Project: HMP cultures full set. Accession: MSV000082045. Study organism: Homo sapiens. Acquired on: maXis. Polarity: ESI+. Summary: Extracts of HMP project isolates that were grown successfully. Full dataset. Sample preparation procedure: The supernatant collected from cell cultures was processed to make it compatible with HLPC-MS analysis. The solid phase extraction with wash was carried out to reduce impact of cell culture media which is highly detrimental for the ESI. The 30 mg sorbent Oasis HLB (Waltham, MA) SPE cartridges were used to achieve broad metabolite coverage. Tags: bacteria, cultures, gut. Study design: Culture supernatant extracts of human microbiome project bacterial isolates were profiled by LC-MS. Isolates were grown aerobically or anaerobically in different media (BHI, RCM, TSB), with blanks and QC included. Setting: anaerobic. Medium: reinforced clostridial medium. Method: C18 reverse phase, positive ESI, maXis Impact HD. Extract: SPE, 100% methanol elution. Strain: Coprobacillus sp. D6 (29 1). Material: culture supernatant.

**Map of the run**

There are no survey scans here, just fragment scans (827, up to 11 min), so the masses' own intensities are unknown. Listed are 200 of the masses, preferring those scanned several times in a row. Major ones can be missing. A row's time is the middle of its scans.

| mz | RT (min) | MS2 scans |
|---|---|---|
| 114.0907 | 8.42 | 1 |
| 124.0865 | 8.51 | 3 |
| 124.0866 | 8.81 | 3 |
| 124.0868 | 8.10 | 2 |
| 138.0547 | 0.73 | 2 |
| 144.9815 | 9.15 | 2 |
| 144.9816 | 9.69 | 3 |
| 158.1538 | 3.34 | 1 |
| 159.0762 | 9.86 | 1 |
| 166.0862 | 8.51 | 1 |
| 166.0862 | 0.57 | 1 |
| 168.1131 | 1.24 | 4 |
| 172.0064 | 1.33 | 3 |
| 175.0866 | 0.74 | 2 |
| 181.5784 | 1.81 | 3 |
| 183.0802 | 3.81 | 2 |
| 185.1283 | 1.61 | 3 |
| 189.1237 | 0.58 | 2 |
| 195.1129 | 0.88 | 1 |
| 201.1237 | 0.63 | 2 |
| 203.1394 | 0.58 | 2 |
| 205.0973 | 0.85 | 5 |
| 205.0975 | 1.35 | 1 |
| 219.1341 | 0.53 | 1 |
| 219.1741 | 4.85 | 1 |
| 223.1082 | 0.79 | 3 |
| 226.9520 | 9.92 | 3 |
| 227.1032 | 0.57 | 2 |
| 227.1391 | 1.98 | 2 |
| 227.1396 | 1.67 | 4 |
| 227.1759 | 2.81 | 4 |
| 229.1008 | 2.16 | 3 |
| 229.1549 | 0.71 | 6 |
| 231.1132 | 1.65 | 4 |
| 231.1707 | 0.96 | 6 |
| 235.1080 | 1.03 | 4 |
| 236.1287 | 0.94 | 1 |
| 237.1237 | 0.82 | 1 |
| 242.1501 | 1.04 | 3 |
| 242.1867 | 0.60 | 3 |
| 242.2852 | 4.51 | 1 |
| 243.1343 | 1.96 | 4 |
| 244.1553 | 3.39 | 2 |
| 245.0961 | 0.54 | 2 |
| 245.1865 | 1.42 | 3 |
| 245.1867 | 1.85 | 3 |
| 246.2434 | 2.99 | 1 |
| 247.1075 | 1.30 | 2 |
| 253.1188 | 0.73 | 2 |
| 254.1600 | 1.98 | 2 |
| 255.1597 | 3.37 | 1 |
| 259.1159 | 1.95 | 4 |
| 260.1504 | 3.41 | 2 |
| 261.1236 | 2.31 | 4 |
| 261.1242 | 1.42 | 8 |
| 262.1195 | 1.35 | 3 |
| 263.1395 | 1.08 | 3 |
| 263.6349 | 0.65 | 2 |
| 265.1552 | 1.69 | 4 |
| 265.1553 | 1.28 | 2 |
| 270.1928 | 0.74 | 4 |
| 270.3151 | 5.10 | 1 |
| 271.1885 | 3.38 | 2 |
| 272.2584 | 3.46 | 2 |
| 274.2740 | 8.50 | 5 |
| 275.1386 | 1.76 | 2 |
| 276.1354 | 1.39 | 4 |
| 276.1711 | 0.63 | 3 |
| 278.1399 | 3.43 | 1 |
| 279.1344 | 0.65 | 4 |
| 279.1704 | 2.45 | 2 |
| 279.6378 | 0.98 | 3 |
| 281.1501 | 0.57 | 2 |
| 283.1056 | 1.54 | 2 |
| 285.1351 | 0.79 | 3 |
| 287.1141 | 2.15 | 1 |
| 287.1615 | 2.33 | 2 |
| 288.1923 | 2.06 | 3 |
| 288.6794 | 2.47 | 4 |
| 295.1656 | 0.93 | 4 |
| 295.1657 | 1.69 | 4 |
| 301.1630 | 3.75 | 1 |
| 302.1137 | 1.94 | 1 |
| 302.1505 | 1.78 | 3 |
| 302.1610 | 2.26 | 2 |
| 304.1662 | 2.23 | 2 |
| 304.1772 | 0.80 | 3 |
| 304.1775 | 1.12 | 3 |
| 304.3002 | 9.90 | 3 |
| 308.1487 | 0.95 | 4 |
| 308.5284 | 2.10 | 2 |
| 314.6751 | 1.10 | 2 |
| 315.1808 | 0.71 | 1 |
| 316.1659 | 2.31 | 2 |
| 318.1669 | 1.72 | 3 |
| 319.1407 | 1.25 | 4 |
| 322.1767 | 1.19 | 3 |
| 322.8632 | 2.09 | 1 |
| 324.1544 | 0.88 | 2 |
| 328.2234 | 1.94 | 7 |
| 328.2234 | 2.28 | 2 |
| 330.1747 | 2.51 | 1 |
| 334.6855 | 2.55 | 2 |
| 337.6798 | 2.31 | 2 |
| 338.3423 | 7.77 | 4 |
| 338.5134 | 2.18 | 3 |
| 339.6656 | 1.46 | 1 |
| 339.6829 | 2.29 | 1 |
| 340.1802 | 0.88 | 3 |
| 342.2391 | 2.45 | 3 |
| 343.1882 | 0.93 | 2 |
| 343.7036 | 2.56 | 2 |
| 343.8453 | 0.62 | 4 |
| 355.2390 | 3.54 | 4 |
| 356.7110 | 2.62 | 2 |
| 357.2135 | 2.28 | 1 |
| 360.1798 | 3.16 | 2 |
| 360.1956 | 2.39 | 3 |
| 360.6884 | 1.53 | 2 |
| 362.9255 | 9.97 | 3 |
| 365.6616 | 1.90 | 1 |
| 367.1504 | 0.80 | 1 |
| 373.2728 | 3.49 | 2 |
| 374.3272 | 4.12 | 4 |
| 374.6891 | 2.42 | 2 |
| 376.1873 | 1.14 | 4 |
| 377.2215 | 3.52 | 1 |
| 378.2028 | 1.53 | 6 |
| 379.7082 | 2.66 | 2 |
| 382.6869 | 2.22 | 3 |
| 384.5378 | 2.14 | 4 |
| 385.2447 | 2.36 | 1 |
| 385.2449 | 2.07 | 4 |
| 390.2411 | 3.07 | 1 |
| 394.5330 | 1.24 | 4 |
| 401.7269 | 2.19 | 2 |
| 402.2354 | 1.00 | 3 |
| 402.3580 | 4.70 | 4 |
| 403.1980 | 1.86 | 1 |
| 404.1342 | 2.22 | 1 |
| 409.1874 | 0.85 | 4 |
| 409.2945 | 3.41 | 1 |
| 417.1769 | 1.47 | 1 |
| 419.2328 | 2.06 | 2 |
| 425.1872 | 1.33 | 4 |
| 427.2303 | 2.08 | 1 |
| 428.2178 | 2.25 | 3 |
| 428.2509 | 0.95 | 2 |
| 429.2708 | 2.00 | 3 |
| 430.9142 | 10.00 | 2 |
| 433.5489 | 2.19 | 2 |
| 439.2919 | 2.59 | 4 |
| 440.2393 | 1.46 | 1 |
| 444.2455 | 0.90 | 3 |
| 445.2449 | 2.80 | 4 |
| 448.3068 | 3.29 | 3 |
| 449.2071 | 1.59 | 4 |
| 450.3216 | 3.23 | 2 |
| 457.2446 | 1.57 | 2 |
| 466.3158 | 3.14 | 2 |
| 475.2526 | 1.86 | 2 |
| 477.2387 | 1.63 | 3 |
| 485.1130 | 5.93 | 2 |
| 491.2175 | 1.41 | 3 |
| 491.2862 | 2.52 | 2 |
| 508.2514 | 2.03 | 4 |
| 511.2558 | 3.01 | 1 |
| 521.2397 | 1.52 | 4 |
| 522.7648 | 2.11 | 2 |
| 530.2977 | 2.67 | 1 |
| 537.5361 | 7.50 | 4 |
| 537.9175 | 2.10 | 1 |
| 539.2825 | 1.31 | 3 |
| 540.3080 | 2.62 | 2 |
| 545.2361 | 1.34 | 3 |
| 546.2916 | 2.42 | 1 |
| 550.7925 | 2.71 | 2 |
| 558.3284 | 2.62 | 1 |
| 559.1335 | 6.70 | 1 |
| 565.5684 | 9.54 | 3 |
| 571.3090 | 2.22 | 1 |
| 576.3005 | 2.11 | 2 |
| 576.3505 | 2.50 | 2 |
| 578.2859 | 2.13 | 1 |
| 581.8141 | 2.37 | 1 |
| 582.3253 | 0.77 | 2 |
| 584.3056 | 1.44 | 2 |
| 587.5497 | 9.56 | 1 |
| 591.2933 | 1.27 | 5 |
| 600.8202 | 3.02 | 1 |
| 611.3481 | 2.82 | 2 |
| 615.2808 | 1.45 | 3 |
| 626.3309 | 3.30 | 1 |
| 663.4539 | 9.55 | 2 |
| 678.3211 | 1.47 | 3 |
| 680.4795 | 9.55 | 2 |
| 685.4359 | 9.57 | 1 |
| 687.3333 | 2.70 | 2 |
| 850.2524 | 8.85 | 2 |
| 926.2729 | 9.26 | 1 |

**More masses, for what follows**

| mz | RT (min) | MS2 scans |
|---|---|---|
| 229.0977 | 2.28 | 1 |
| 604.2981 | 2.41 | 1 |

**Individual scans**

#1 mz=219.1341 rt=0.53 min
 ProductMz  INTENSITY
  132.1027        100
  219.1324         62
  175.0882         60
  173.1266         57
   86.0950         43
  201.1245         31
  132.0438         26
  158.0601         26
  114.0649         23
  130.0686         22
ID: [M+H]+ of C9H18N2O4; a weak lead is Serylleucine, CC(C)CC(NC(=O)C(N)CO)C(=O)O or something close to it.

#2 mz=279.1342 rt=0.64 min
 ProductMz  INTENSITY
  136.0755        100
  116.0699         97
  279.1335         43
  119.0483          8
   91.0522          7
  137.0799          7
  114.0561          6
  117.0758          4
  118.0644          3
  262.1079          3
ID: The precursor loses H3N (ammonia) to 262.1079. Diagnostic: 136.0755 tyrosine immonium. [M+H]+, C14H18N2O4, NC(Cc1ccc(O)cc1)C(=O)N1CCCC1C(=O)O, tyrosyl-proline [level 2]. (Organic acids and derivatives > Carboxylic acids and derivatives)

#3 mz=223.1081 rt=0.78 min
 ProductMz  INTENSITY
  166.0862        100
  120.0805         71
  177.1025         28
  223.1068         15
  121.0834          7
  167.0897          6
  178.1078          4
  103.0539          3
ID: Losses: CH2O2 (formic acid (or H2O + CO)) to 177.1025. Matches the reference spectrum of Glycyl-L-phenylalanine. Formula C11H14N2O3, ion [M+H]+, structure c1ccccc1CC(NC(=O)CN)C(=O)O. Compound class: Organic acids and derivatives > Carboxylic acids and derivatives.

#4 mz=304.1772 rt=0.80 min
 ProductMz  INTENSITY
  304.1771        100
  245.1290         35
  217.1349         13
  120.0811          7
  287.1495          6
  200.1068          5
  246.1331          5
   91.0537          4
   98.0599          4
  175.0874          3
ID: [M+H]+ of C15H21N5O2; probably N=C(N)NCCCC1NC(=O)C(Cc2ccccc2)NC1=O or a near isomer. (p = 0.75) Likely class: Carboxylic acids and derivatives.

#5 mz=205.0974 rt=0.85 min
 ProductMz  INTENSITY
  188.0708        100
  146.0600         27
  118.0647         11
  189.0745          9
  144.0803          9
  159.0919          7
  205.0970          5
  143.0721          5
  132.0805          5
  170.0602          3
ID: Neutral losses: H3N (ammonia) to 188.0708. [M+H]+, C11H12N2O2, NC(Cc1c[nH]c2ccccc12)C(=O)O, Tryptophan [level 2] The isomer O=C(O)CNCc1c[nH]c2ccccc12 fits about as well. (Organoheterocyclic compounds > Indoles and derivatives)

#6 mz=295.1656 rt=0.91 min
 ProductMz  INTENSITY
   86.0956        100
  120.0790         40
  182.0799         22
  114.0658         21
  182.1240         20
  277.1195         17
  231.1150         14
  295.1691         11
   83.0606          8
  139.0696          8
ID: [M+H]+ of C15H22N2O4; a weak lead is H-Leu-Tyr-OH, CC(C)CC(N)C(=O)NC(Cc1ccc(O)cc1)C(=O)O or something close to it. (p = 0.58). Likely class: Carboxylic acids and derivatives.
Structure candidates for C15H22N2O4 [M+H]+, most likely first:
H-Leu-Tyr-OH, CC(C)CC(N)C(=O)NC(Cc1ccc(O)cc1)C(=O)O 0.18
Ile-Tyr, CCC(C)C(N)C(=O)NC(Cc1ccc(O)cc1)C(=O)O 0.07
something else 0.75

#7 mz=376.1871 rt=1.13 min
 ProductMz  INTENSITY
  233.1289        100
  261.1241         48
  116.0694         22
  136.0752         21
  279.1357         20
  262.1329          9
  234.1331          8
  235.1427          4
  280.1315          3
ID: Peaks explained: 261.1241 C14H17N2O3+, 233.1289 C13H17N2O2+, 116.0694 C5H10NO2+. [M+H]+ of C19H25N3O5; probably Pro-Tyr-Pro, O=C(NC(Cc1ccc(O)cc1)C(=O)N1CCCC1C(=O)O)C1CCCN1 or a near isomer. (p = 0.73)

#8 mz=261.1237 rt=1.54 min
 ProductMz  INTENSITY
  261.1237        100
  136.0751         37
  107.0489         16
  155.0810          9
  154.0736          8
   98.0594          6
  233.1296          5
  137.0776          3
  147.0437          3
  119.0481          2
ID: Formula C14H16N2O3, ion [M+H]+. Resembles cyclo(tyrosyl-prolyl) (Oc1ccc(CC2N=C(O)C3CCCN3C2=O)cc1) but not peak for peak; possibly an isomer. Class: Organic acids and derivatives / Carboxylic acids and derivatives.

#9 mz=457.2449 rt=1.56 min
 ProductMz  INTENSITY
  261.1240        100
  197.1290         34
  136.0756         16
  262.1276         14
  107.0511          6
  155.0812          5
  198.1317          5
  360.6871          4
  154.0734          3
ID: Fragment formulas: 261.1240 C14H17N2O3+, 197.1290 C10H17N2O2+, 136.0756 C8H10NO+. [M+H]+ of C24H32N4O5; a weak lead is Mabetailiamide, CC(C)C1NC(=O)C2CCCN2C(=O)C(Cc2ccc(O)cc2)NC(=O)C2CCCN2C1=O or something close to it. (p = 0.58) Likely class: Carboxylic acids and derivatives.

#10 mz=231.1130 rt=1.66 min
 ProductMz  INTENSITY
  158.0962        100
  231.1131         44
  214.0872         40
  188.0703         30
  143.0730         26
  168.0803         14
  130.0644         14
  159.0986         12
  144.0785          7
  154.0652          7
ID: Neutral losses: H3N (ammonia) to 214.0872. [M+H]+, C13H14N2O2, CC1NC(C(=O)O)Cc2c1[nH]c1ccccc21, Tetrahydroharman-3-carboxylic acid [level 2]. Belongs to Alkaloids and derivatives / Harmala alkaloids.

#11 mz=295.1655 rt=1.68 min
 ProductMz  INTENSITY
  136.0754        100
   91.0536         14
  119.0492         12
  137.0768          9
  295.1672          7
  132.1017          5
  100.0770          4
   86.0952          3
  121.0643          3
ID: Putatively H-Tyr-Leu-OH (C15H22N2O4, [M+H]+): C(N)(Cc1ccc(O)cc1)C(=O)NC(CC(C)C)C(=O)O The isomer H-Tyr-Ile-OH (CCC(C)C(NC(=O)C(N)Cc1ccc(O)cc1)C(=O)O) fits about as well. Belongs to Organic acids and derivatives > Carboxylic acids and derivatives.

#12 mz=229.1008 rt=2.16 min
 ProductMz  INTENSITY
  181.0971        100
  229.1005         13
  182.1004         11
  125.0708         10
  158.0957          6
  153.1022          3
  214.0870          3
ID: [M+H]+ of C10H16N2O2S; a weak lead is cyclo(methionylpropyl), CSCCC1NC(=O)C2CCCN2C1=O or something close to it. (p = 0.64) Likely class: Carboxylic acids and derivatives.

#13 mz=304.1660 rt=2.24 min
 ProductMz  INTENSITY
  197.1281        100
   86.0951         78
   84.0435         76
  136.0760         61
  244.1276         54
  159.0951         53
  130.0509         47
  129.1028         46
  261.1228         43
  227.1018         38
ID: [M+H]+ of C16H21N3O3; a weak lead is Val-trp, CC(C)C(N)C(=O)NC(Cc1c[nH]c2ccccc12)C(=O)O or something close to it. (p = 0.68).
Structure candidates for C16H21N3O3 [M+H]+, most likely first:
Val-trp, CC(C)C(N)C(=O)NC(Cc1c[nH]c2ccccc12)C(=O)O 0.19
tryptophylvaline, CC(C)C(NC(=O)C(N)Cc1c[nH]c2ccccc12)C(=O)O 0.17
something else 0.64

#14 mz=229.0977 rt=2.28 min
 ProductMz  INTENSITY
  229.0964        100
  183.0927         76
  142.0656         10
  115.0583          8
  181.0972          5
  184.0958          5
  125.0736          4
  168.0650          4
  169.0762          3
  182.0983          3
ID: [M+H]+ of C13H12N2O2; best candidate, uncertain: CC1=NC(C(=O)O)Cc2c1[nH]c1ccccc21. A better scan would help confirm this. (p = 0.56).
Structure candidates for C13H12N2O2 [M+H]+, most likely first:
CC1=NC(C(=O)O)Cc2c1[nH]c1ccccc21 0.56
something else 0.44

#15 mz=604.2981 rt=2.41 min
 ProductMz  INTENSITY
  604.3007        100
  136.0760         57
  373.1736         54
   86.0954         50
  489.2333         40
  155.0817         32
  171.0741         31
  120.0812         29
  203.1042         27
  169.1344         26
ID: [M+H]+ of C29H41N5O9; a weak lead is beta-casochemotide-1, CC(C)C(NC(=O)C1CCCN1C(=O)C(N)Cc1ccc(O)cc1)C(=O)NC(CCC(=O)O)C(=O)N1CCCC1C(=O)O or something close to it. (p = 0.51) Likely class: Polypeptides.

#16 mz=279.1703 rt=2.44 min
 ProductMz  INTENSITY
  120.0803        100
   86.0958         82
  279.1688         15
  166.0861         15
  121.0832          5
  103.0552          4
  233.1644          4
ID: [M+H]+ of C15H22N2O3; a weak lead is H-Phe-Leu-OH, CC(C)CC(NC(=O)C(N)Cc1ccccc1)C(=O)O or something close to it. (p = 0.54) Likely class: Carboxylic acids and derivatives.

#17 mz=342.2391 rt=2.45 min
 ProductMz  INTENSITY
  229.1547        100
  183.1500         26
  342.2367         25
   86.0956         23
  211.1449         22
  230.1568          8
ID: Putatively diprotin A (C17H31N3O4, [M+H]+): C(C)(CC)C(NC(=O)C1CCCN1C(=O)C(N)C(C)CC)C(=O)O Isomers are not excluded. (Carboxylic acids and derivatives)

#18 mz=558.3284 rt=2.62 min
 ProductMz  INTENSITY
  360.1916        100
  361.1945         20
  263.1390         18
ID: [M+H]+ of C29H43N5O6; probably CC(C)C(N)C(=O)NC(C(=O)N1CCCC1C(=O)N1CCCC1C(=O)NC(Cc1ccccc1)C(=O)O)C(C)C or a near isomer. (p = 0.78) Likely class: Polypeptides.

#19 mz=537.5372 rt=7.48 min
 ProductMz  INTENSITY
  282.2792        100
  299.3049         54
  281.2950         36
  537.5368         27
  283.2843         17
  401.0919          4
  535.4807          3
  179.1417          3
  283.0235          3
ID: [M+H]+ of C34H68N2O2; a weak lead is N-[2-(hexadecanoylamino)ethyl]hexadecanamide, CCCCCCCCCCCCCCCC(=O)NCCNC(=O)CCCCCCCCCCCCCCC or something close to it. (p = 0.66) Likely class: Fatty Acyls.

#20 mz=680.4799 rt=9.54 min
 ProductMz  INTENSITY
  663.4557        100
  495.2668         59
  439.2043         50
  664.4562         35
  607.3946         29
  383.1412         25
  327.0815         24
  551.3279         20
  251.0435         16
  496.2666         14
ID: Likely Tris(2,4-di-tert-butylphenyl)phosphate, CC(C)(C)c1ccc(OP(=O)(Oc2ccc(C(C)(C)C)cc2C(C)(C)C)Oc2ccc(C(C)(C)C)cc2C(C)(C)C)c(C(C)(C)C)c1 (C42H63O4P, [M+NH4]+). (p = 0.74). Likely class: Organic phosphoric acids and derivatives.
Structure candidates for C42H63O4P [M+NH4]+, most likely first:
Tris(2,4-di-tert-butylphenyl)phosphate, CC(C)(C)c1ccc(OP(=O)(Oc2ccc(C(C)(C)C)cc2C(C)(C)C)Oc2ccc(C(C)(C)C)cc2C(C)(C)C)c(C(C)(C)C)c1 0.74
something else 0.26

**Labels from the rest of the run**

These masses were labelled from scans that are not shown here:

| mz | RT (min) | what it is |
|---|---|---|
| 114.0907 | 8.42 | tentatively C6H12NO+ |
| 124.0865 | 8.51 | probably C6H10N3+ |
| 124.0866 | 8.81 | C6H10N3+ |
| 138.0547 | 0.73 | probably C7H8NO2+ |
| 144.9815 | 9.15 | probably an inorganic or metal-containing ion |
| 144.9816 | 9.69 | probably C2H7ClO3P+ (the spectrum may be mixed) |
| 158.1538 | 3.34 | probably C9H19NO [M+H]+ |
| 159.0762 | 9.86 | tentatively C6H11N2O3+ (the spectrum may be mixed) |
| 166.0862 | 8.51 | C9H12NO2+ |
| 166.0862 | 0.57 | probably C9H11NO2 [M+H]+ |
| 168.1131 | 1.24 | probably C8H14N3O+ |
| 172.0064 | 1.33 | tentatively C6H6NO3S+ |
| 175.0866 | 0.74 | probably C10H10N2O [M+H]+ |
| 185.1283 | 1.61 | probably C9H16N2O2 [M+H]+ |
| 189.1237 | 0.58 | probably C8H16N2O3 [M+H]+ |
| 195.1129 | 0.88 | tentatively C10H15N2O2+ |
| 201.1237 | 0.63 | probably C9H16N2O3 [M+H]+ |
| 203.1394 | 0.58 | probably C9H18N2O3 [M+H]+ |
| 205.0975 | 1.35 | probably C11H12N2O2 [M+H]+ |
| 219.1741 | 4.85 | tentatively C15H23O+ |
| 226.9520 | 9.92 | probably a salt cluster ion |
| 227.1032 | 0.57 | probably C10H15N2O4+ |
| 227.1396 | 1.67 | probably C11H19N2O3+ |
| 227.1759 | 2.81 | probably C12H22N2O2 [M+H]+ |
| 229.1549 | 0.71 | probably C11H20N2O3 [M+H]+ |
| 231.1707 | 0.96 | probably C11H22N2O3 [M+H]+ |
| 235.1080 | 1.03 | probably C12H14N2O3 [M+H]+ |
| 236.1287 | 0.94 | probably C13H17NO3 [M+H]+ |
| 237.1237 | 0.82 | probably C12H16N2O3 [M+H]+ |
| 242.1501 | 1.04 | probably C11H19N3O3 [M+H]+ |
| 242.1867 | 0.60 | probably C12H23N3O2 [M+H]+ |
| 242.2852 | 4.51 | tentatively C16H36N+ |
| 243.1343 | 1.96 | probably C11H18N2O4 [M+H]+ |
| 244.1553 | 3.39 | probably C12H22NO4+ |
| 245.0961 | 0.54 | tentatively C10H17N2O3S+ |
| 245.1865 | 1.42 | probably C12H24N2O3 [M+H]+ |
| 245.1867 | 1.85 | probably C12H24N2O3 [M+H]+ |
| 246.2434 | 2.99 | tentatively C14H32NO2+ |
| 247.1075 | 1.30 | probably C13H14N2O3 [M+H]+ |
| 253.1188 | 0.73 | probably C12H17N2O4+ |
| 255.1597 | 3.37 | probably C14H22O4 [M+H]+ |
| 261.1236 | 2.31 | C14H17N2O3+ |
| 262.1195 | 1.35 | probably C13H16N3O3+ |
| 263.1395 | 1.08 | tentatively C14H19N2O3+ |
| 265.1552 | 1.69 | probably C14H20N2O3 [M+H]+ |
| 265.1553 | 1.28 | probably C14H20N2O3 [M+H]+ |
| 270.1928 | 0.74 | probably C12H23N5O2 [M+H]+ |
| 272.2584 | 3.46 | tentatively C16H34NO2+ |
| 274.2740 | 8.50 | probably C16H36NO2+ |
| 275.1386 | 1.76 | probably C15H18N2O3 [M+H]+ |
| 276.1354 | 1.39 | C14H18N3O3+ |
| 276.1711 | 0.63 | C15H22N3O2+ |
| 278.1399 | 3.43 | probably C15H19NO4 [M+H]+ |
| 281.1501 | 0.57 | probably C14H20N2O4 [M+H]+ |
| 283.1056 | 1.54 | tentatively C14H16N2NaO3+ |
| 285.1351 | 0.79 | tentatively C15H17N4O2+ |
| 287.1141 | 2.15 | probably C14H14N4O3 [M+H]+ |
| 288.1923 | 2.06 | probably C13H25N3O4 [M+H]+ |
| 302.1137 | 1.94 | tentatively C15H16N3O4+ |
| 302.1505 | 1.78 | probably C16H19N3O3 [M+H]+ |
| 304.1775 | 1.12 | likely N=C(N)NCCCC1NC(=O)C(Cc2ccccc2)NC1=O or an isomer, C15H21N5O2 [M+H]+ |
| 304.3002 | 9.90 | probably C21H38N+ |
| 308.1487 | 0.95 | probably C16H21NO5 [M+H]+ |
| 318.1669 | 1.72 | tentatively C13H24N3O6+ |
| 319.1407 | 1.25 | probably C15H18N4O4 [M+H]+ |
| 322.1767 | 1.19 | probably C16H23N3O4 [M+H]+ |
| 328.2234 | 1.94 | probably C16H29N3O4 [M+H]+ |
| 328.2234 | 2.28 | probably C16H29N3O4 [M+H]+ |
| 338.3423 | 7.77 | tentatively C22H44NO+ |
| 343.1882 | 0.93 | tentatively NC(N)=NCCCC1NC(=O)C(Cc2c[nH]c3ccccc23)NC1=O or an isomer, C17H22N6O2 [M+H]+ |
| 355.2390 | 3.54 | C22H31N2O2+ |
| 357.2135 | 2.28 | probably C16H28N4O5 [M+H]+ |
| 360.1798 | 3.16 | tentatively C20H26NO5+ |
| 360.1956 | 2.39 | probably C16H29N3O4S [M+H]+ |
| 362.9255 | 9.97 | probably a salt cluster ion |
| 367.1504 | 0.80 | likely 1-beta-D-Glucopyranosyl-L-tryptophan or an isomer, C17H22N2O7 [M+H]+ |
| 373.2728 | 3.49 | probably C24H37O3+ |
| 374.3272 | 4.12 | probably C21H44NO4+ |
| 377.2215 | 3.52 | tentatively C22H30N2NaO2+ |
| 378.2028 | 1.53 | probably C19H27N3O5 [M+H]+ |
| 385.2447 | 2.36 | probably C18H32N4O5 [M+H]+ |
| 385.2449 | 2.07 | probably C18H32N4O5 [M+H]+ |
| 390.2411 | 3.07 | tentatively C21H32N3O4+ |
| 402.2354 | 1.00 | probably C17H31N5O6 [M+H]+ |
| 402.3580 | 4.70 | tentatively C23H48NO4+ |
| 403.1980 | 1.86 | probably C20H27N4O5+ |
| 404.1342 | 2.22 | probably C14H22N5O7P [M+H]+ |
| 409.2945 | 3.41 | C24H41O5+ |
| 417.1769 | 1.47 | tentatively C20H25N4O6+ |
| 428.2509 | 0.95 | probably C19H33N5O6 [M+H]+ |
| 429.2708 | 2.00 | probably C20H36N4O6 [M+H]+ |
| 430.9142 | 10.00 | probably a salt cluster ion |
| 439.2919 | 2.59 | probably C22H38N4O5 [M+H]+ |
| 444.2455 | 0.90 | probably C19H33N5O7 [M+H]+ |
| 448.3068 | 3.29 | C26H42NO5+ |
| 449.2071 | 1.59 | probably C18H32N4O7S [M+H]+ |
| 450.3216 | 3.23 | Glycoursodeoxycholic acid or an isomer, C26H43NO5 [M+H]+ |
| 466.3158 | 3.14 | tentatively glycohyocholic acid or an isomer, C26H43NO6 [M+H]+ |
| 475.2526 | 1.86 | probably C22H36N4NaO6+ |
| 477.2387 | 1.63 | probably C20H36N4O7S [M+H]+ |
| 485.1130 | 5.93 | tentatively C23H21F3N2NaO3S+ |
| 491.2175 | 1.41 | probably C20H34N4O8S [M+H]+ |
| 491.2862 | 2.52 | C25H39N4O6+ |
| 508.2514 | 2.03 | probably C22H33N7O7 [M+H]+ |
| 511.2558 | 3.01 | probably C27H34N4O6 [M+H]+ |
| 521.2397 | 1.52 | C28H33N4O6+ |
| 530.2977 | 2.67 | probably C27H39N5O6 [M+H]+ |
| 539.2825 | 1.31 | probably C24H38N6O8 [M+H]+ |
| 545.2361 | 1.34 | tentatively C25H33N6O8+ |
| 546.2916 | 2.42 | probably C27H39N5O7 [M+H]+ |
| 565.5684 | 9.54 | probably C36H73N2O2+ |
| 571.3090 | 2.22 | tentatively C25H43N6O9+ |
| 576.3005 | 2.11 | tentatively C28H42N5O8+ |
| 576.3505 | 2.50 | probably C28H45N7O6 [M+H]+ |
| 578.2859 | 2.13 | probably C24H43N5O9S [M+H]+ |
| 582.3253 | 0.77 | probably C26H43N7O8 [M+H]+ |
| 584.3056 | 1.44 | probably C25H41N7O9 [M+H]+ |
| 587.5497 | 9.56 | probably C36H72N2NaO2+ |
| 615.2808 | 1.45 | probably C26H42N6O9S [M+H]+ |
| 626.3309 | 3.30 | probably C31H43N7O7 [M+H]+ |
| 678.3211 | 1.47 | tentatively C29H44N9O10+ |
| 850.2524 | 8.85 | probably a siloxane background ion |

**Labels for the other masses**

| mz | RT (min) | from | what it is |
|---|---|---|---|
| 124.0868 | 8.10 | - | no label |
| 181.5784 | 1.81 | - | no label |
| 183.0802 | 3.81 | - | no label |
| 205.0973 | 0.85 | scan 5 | putatively Tryptophan or an isomer, C11H12N2O2 [M+H]+ |
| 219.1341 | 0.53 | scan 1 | tentatively Serylleucine or an isomer, C9H18N2O4 [M+H]+ |
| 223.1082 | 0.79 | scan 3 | putatively Glycyl-L-phenylalanine, C11H14N2O3 [M+H]+ |
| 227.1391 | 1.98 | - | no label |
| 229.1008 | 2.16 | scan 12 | tentatively cyclo(methionylpropyl) or an isomer, C10H16N2O2S [M+H]+ |
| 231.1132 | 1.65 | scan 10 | putatively Tetrahydroharman-3-carboxylic acid, C13H14N2O2 [M+H]+ |
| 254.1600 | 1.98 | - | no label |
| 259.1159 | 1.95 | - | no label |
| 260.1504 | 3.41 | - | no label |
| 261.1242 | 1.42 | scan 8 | tentatively cyclo(tyrosyl-prolyl) or an isomer, C14H16N2O3 [M+H]+ |
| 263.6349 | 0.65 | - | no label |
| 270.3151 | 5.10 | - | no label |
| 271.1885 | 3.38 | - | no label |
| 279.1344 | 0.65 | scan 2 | putatively tyrosyl-proline, C14H18N2O4 [M+H]+ |
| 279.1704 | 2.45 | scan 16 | tentatively H-Phe-Leu-OH or an isomer, C15H22N2O3 [M+H]+ |
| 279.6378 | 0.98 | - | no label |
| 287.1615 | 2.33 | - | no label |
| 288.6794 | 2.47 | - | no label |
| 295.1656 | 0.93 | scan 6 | tentatively H-Leu-Tyr-OH or an isomer, C15H22N2O4 [M+H]+ |
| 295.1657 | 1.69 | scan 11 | putatively H-Tyr-Leu-OH or an isomer, C15H22N2O4 [M+H]+ |
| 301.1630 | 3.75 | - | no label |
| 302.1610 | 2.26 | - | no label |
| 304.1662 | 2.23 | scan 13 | tentatively Val-trp or an isomer, C16H21N3O3 [M+H]+ |
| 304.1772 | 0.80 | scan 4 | likely N=C(N)NCCCC1NC(=O)C(Cc2ccccc2)NC1=O or an isomer, C15H21N5O2 [M+H]+ |
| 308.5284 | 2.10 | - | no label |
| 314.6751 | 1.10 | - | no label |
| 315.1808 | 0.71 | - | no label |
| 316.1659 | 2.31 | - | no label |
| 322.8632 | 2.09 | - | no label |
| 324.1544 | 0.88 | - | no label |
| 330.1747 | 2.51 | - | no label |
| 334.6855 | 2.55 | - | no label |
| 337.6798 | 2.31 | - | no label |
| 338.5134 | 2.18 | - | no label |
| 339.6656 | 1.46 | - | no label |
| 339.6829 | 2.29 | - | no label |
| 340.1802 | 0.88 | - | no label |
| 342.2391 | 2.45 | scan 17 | putatively diprotin A or an isomer, C17H31N3O4 [M+H]+ |
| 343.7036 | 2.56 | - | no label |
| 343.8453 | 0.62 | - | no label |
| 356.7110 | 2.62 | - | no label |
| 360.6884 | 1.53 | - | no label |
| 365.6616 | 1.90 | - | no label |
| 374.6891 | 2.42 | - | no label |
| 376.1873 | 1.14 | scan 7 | likely Pro-Tyr-Pro or an isomer, C19H25N3O5 [M+H]+ |
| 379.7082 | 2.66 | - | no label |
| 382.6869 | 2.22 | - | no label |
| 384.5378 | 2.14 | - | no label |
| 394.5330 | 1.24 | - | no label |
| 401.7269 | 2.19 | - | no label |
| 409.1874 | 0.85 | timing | probably [2M+H]+ of the molecule that gives 205.0973 (putatively Tryptophan or an isomer) |
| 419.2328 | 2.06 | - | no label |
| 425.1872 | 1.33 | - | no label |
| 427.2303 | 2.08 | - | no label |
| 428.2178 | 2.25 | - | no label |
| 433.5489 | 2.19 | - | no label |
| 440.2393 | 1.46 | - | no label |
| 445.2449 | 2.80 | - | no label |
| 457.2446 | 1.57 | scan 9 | tentatively Mabetailiamide or an isomer, C24H32N4O5 [M+H]+ |
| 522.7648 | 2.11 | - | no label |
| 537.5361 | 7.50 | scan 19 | tentatively N-[2-(hexadecanoylamino)ethyl]hexadecanamide or an isomer, C34H68N2O2 [M+H]+, usually a lab contaminant |
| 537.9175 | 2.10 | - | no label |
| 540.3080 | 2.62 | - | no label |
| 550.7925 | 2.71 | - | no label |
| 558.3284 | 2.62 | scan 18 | likely CC(C)C(N)C(=O)NC(C(=O)N1CCCC1C(=O)N1CCCC1C(=O)NC(Cc1ccccc1)C(=O)O)C(C)C or an isomer, C29H43N5O6 [M+H]+ |
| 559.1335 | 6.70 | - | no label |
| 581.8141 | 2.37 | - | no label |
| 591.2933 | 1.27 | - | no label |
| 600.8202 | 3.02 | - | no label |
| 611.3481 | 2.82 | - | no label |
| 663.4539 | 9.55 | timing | probably [M+H]+ of the molecule that gives 680.4795 (likely Tris(2,4-di-tert-butylphenyl)phosphate), usually a lab contaminant |
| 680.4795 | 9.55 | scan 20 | likely Tris(2,4-di-tert-butylphenyl)phosphate, C42H63O4P [M+NH4]+, usually a lab contaminant |
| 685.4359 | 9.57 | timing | probably [M+Na]+ of the molecule that gives 680.4795 (likely Tris(2,4-di-tert-butylphenyl)phosphate), usually a lab contaminant |
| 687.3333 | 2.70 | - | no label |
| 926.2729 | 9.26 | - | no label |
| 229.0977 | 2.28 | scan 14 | tentatively CC1=NC(C(=O)O)Cc2c1[nH]c1ccccc21, C13H12N2O2 [M+H]+ |
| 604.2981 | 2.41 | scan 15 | tentatively beta-casochemotide-1 or an isomer, C29H41N5O9 [M+H]+ |

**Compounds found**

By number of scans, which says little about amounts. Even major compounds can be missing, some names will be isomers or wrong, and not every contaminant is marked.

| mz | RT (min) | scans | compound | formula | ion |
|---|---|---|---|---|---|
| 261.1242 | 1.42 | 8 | tentatively cyclo(tyrosyl-prolyl) or an isomer | C14H16N2O3 | [M+H]+ |
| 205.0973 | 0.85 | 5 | putatively Tryptophan or an isomer | C11H12N2O2 | [M+H]+ |
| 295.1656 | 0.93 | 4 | tentatively H-Leu-Tyr-OH or an isomer | C15H22N2O4 | [M+H]+ |
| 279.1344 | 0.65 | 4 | putatively tyrosyl-proline | C14H18N2O4 | [M+H]+ |
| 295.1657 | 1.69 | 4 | putatively H-Tyr-Leu-OH or an isomer | C15H22N2O4 | [M+H]+ |
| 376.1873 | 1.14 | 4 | likely Pro-Tyr-Pro or an isomer | C19H25N3O5 | [M+H]+ |
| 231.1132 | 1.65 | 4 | putatively Tetrahydroharman-3-carboxylic acid | C13H14N2O2 | [M+H]+ |
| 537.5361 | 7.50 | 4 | tentatively N-[2-(hexadecanoylamino)ethyl]hexadecanamide or an isomer, usually a lab contaminant | C34H68N2O2 | [M+H]+ |
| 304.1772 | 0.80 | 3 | likely N=C(N)NCCCC1NC(=O)C(Cc2ccccc2)NC1=O or an isomer | C15H21N5O2 | [M+H]+ |
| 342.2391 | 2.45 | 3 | putatively diprotin A or an isomer | C17H31N3O4 | [M+H]+ |
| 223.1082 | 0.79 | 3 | putatively Glycyl-L-phenylalanine | C11H14N2O3 | [M+H]+ |
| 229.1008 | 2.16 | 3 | tentatively cyclo(methionylpropyl) or an isomer | C10H16N2O2S | [M+H]+ |
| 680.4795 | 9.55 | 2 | likely Tris(2,4-di-tert-butylphenyl)phosphate, usually a lab contaminant | C42H63O4P | [M+NH4]+ |
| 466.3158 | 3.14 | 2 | tentatively glycohyocholic acid or an isomer | C26H43NO6 | [M+H]+ |
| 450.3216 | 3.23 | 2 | Glycoursodeoxycholic acid or an isomer | C26H43NO5 | [M+H]+ |
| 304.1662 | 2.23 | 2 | tentatively Val-trp or an isomer | C16H21N3O3 | [M+H]+ |
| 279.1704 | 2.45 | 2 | tentatively H-Phe-Leu-OH or an isomer | C15H22N2O3 | [M+H]+ |
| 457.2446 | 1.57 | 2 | tentatively Mabetailiamide or an isomer | C24H32N4O5 | [M+H]+ |
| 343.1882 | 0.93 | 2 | tentatively NC(N)=NCCCC1NC(=O)C(Cc2c[nH]c3ccccc23)NC1=O or an isomer | C17H22N6O2 | [M+H]+ |
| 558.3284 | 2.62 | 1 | likely CC(C)C(N)C(=O)NC(C(=O)N1CCCC1C(=O)N1CCCC1C(=O)NC(Cc1ccccc1)C(=O)O)C(C)C or an isomer | C29H43N5O6 | [M+H]+ |
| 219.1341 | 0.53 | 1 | tentatively Serylleucine or an isomer | C9H18N2O4 | [M+H]+ |
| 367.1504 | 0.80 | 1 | likely 1-beta-D-Glucopyranosyl-L-tryptophan or an isomer | C17H22N2O7 | [M+H]+ |
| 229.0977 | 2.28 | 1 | tentatively CC1=NC(C(=O)O)Cc2c1[nH]c1ccccc21 | C13H12N2O2 | [M+H]+ |
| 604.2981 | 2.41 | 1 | tentatively beta-casochemotide-1 or an isomer | C29H41N5O9 | [M+H]+ |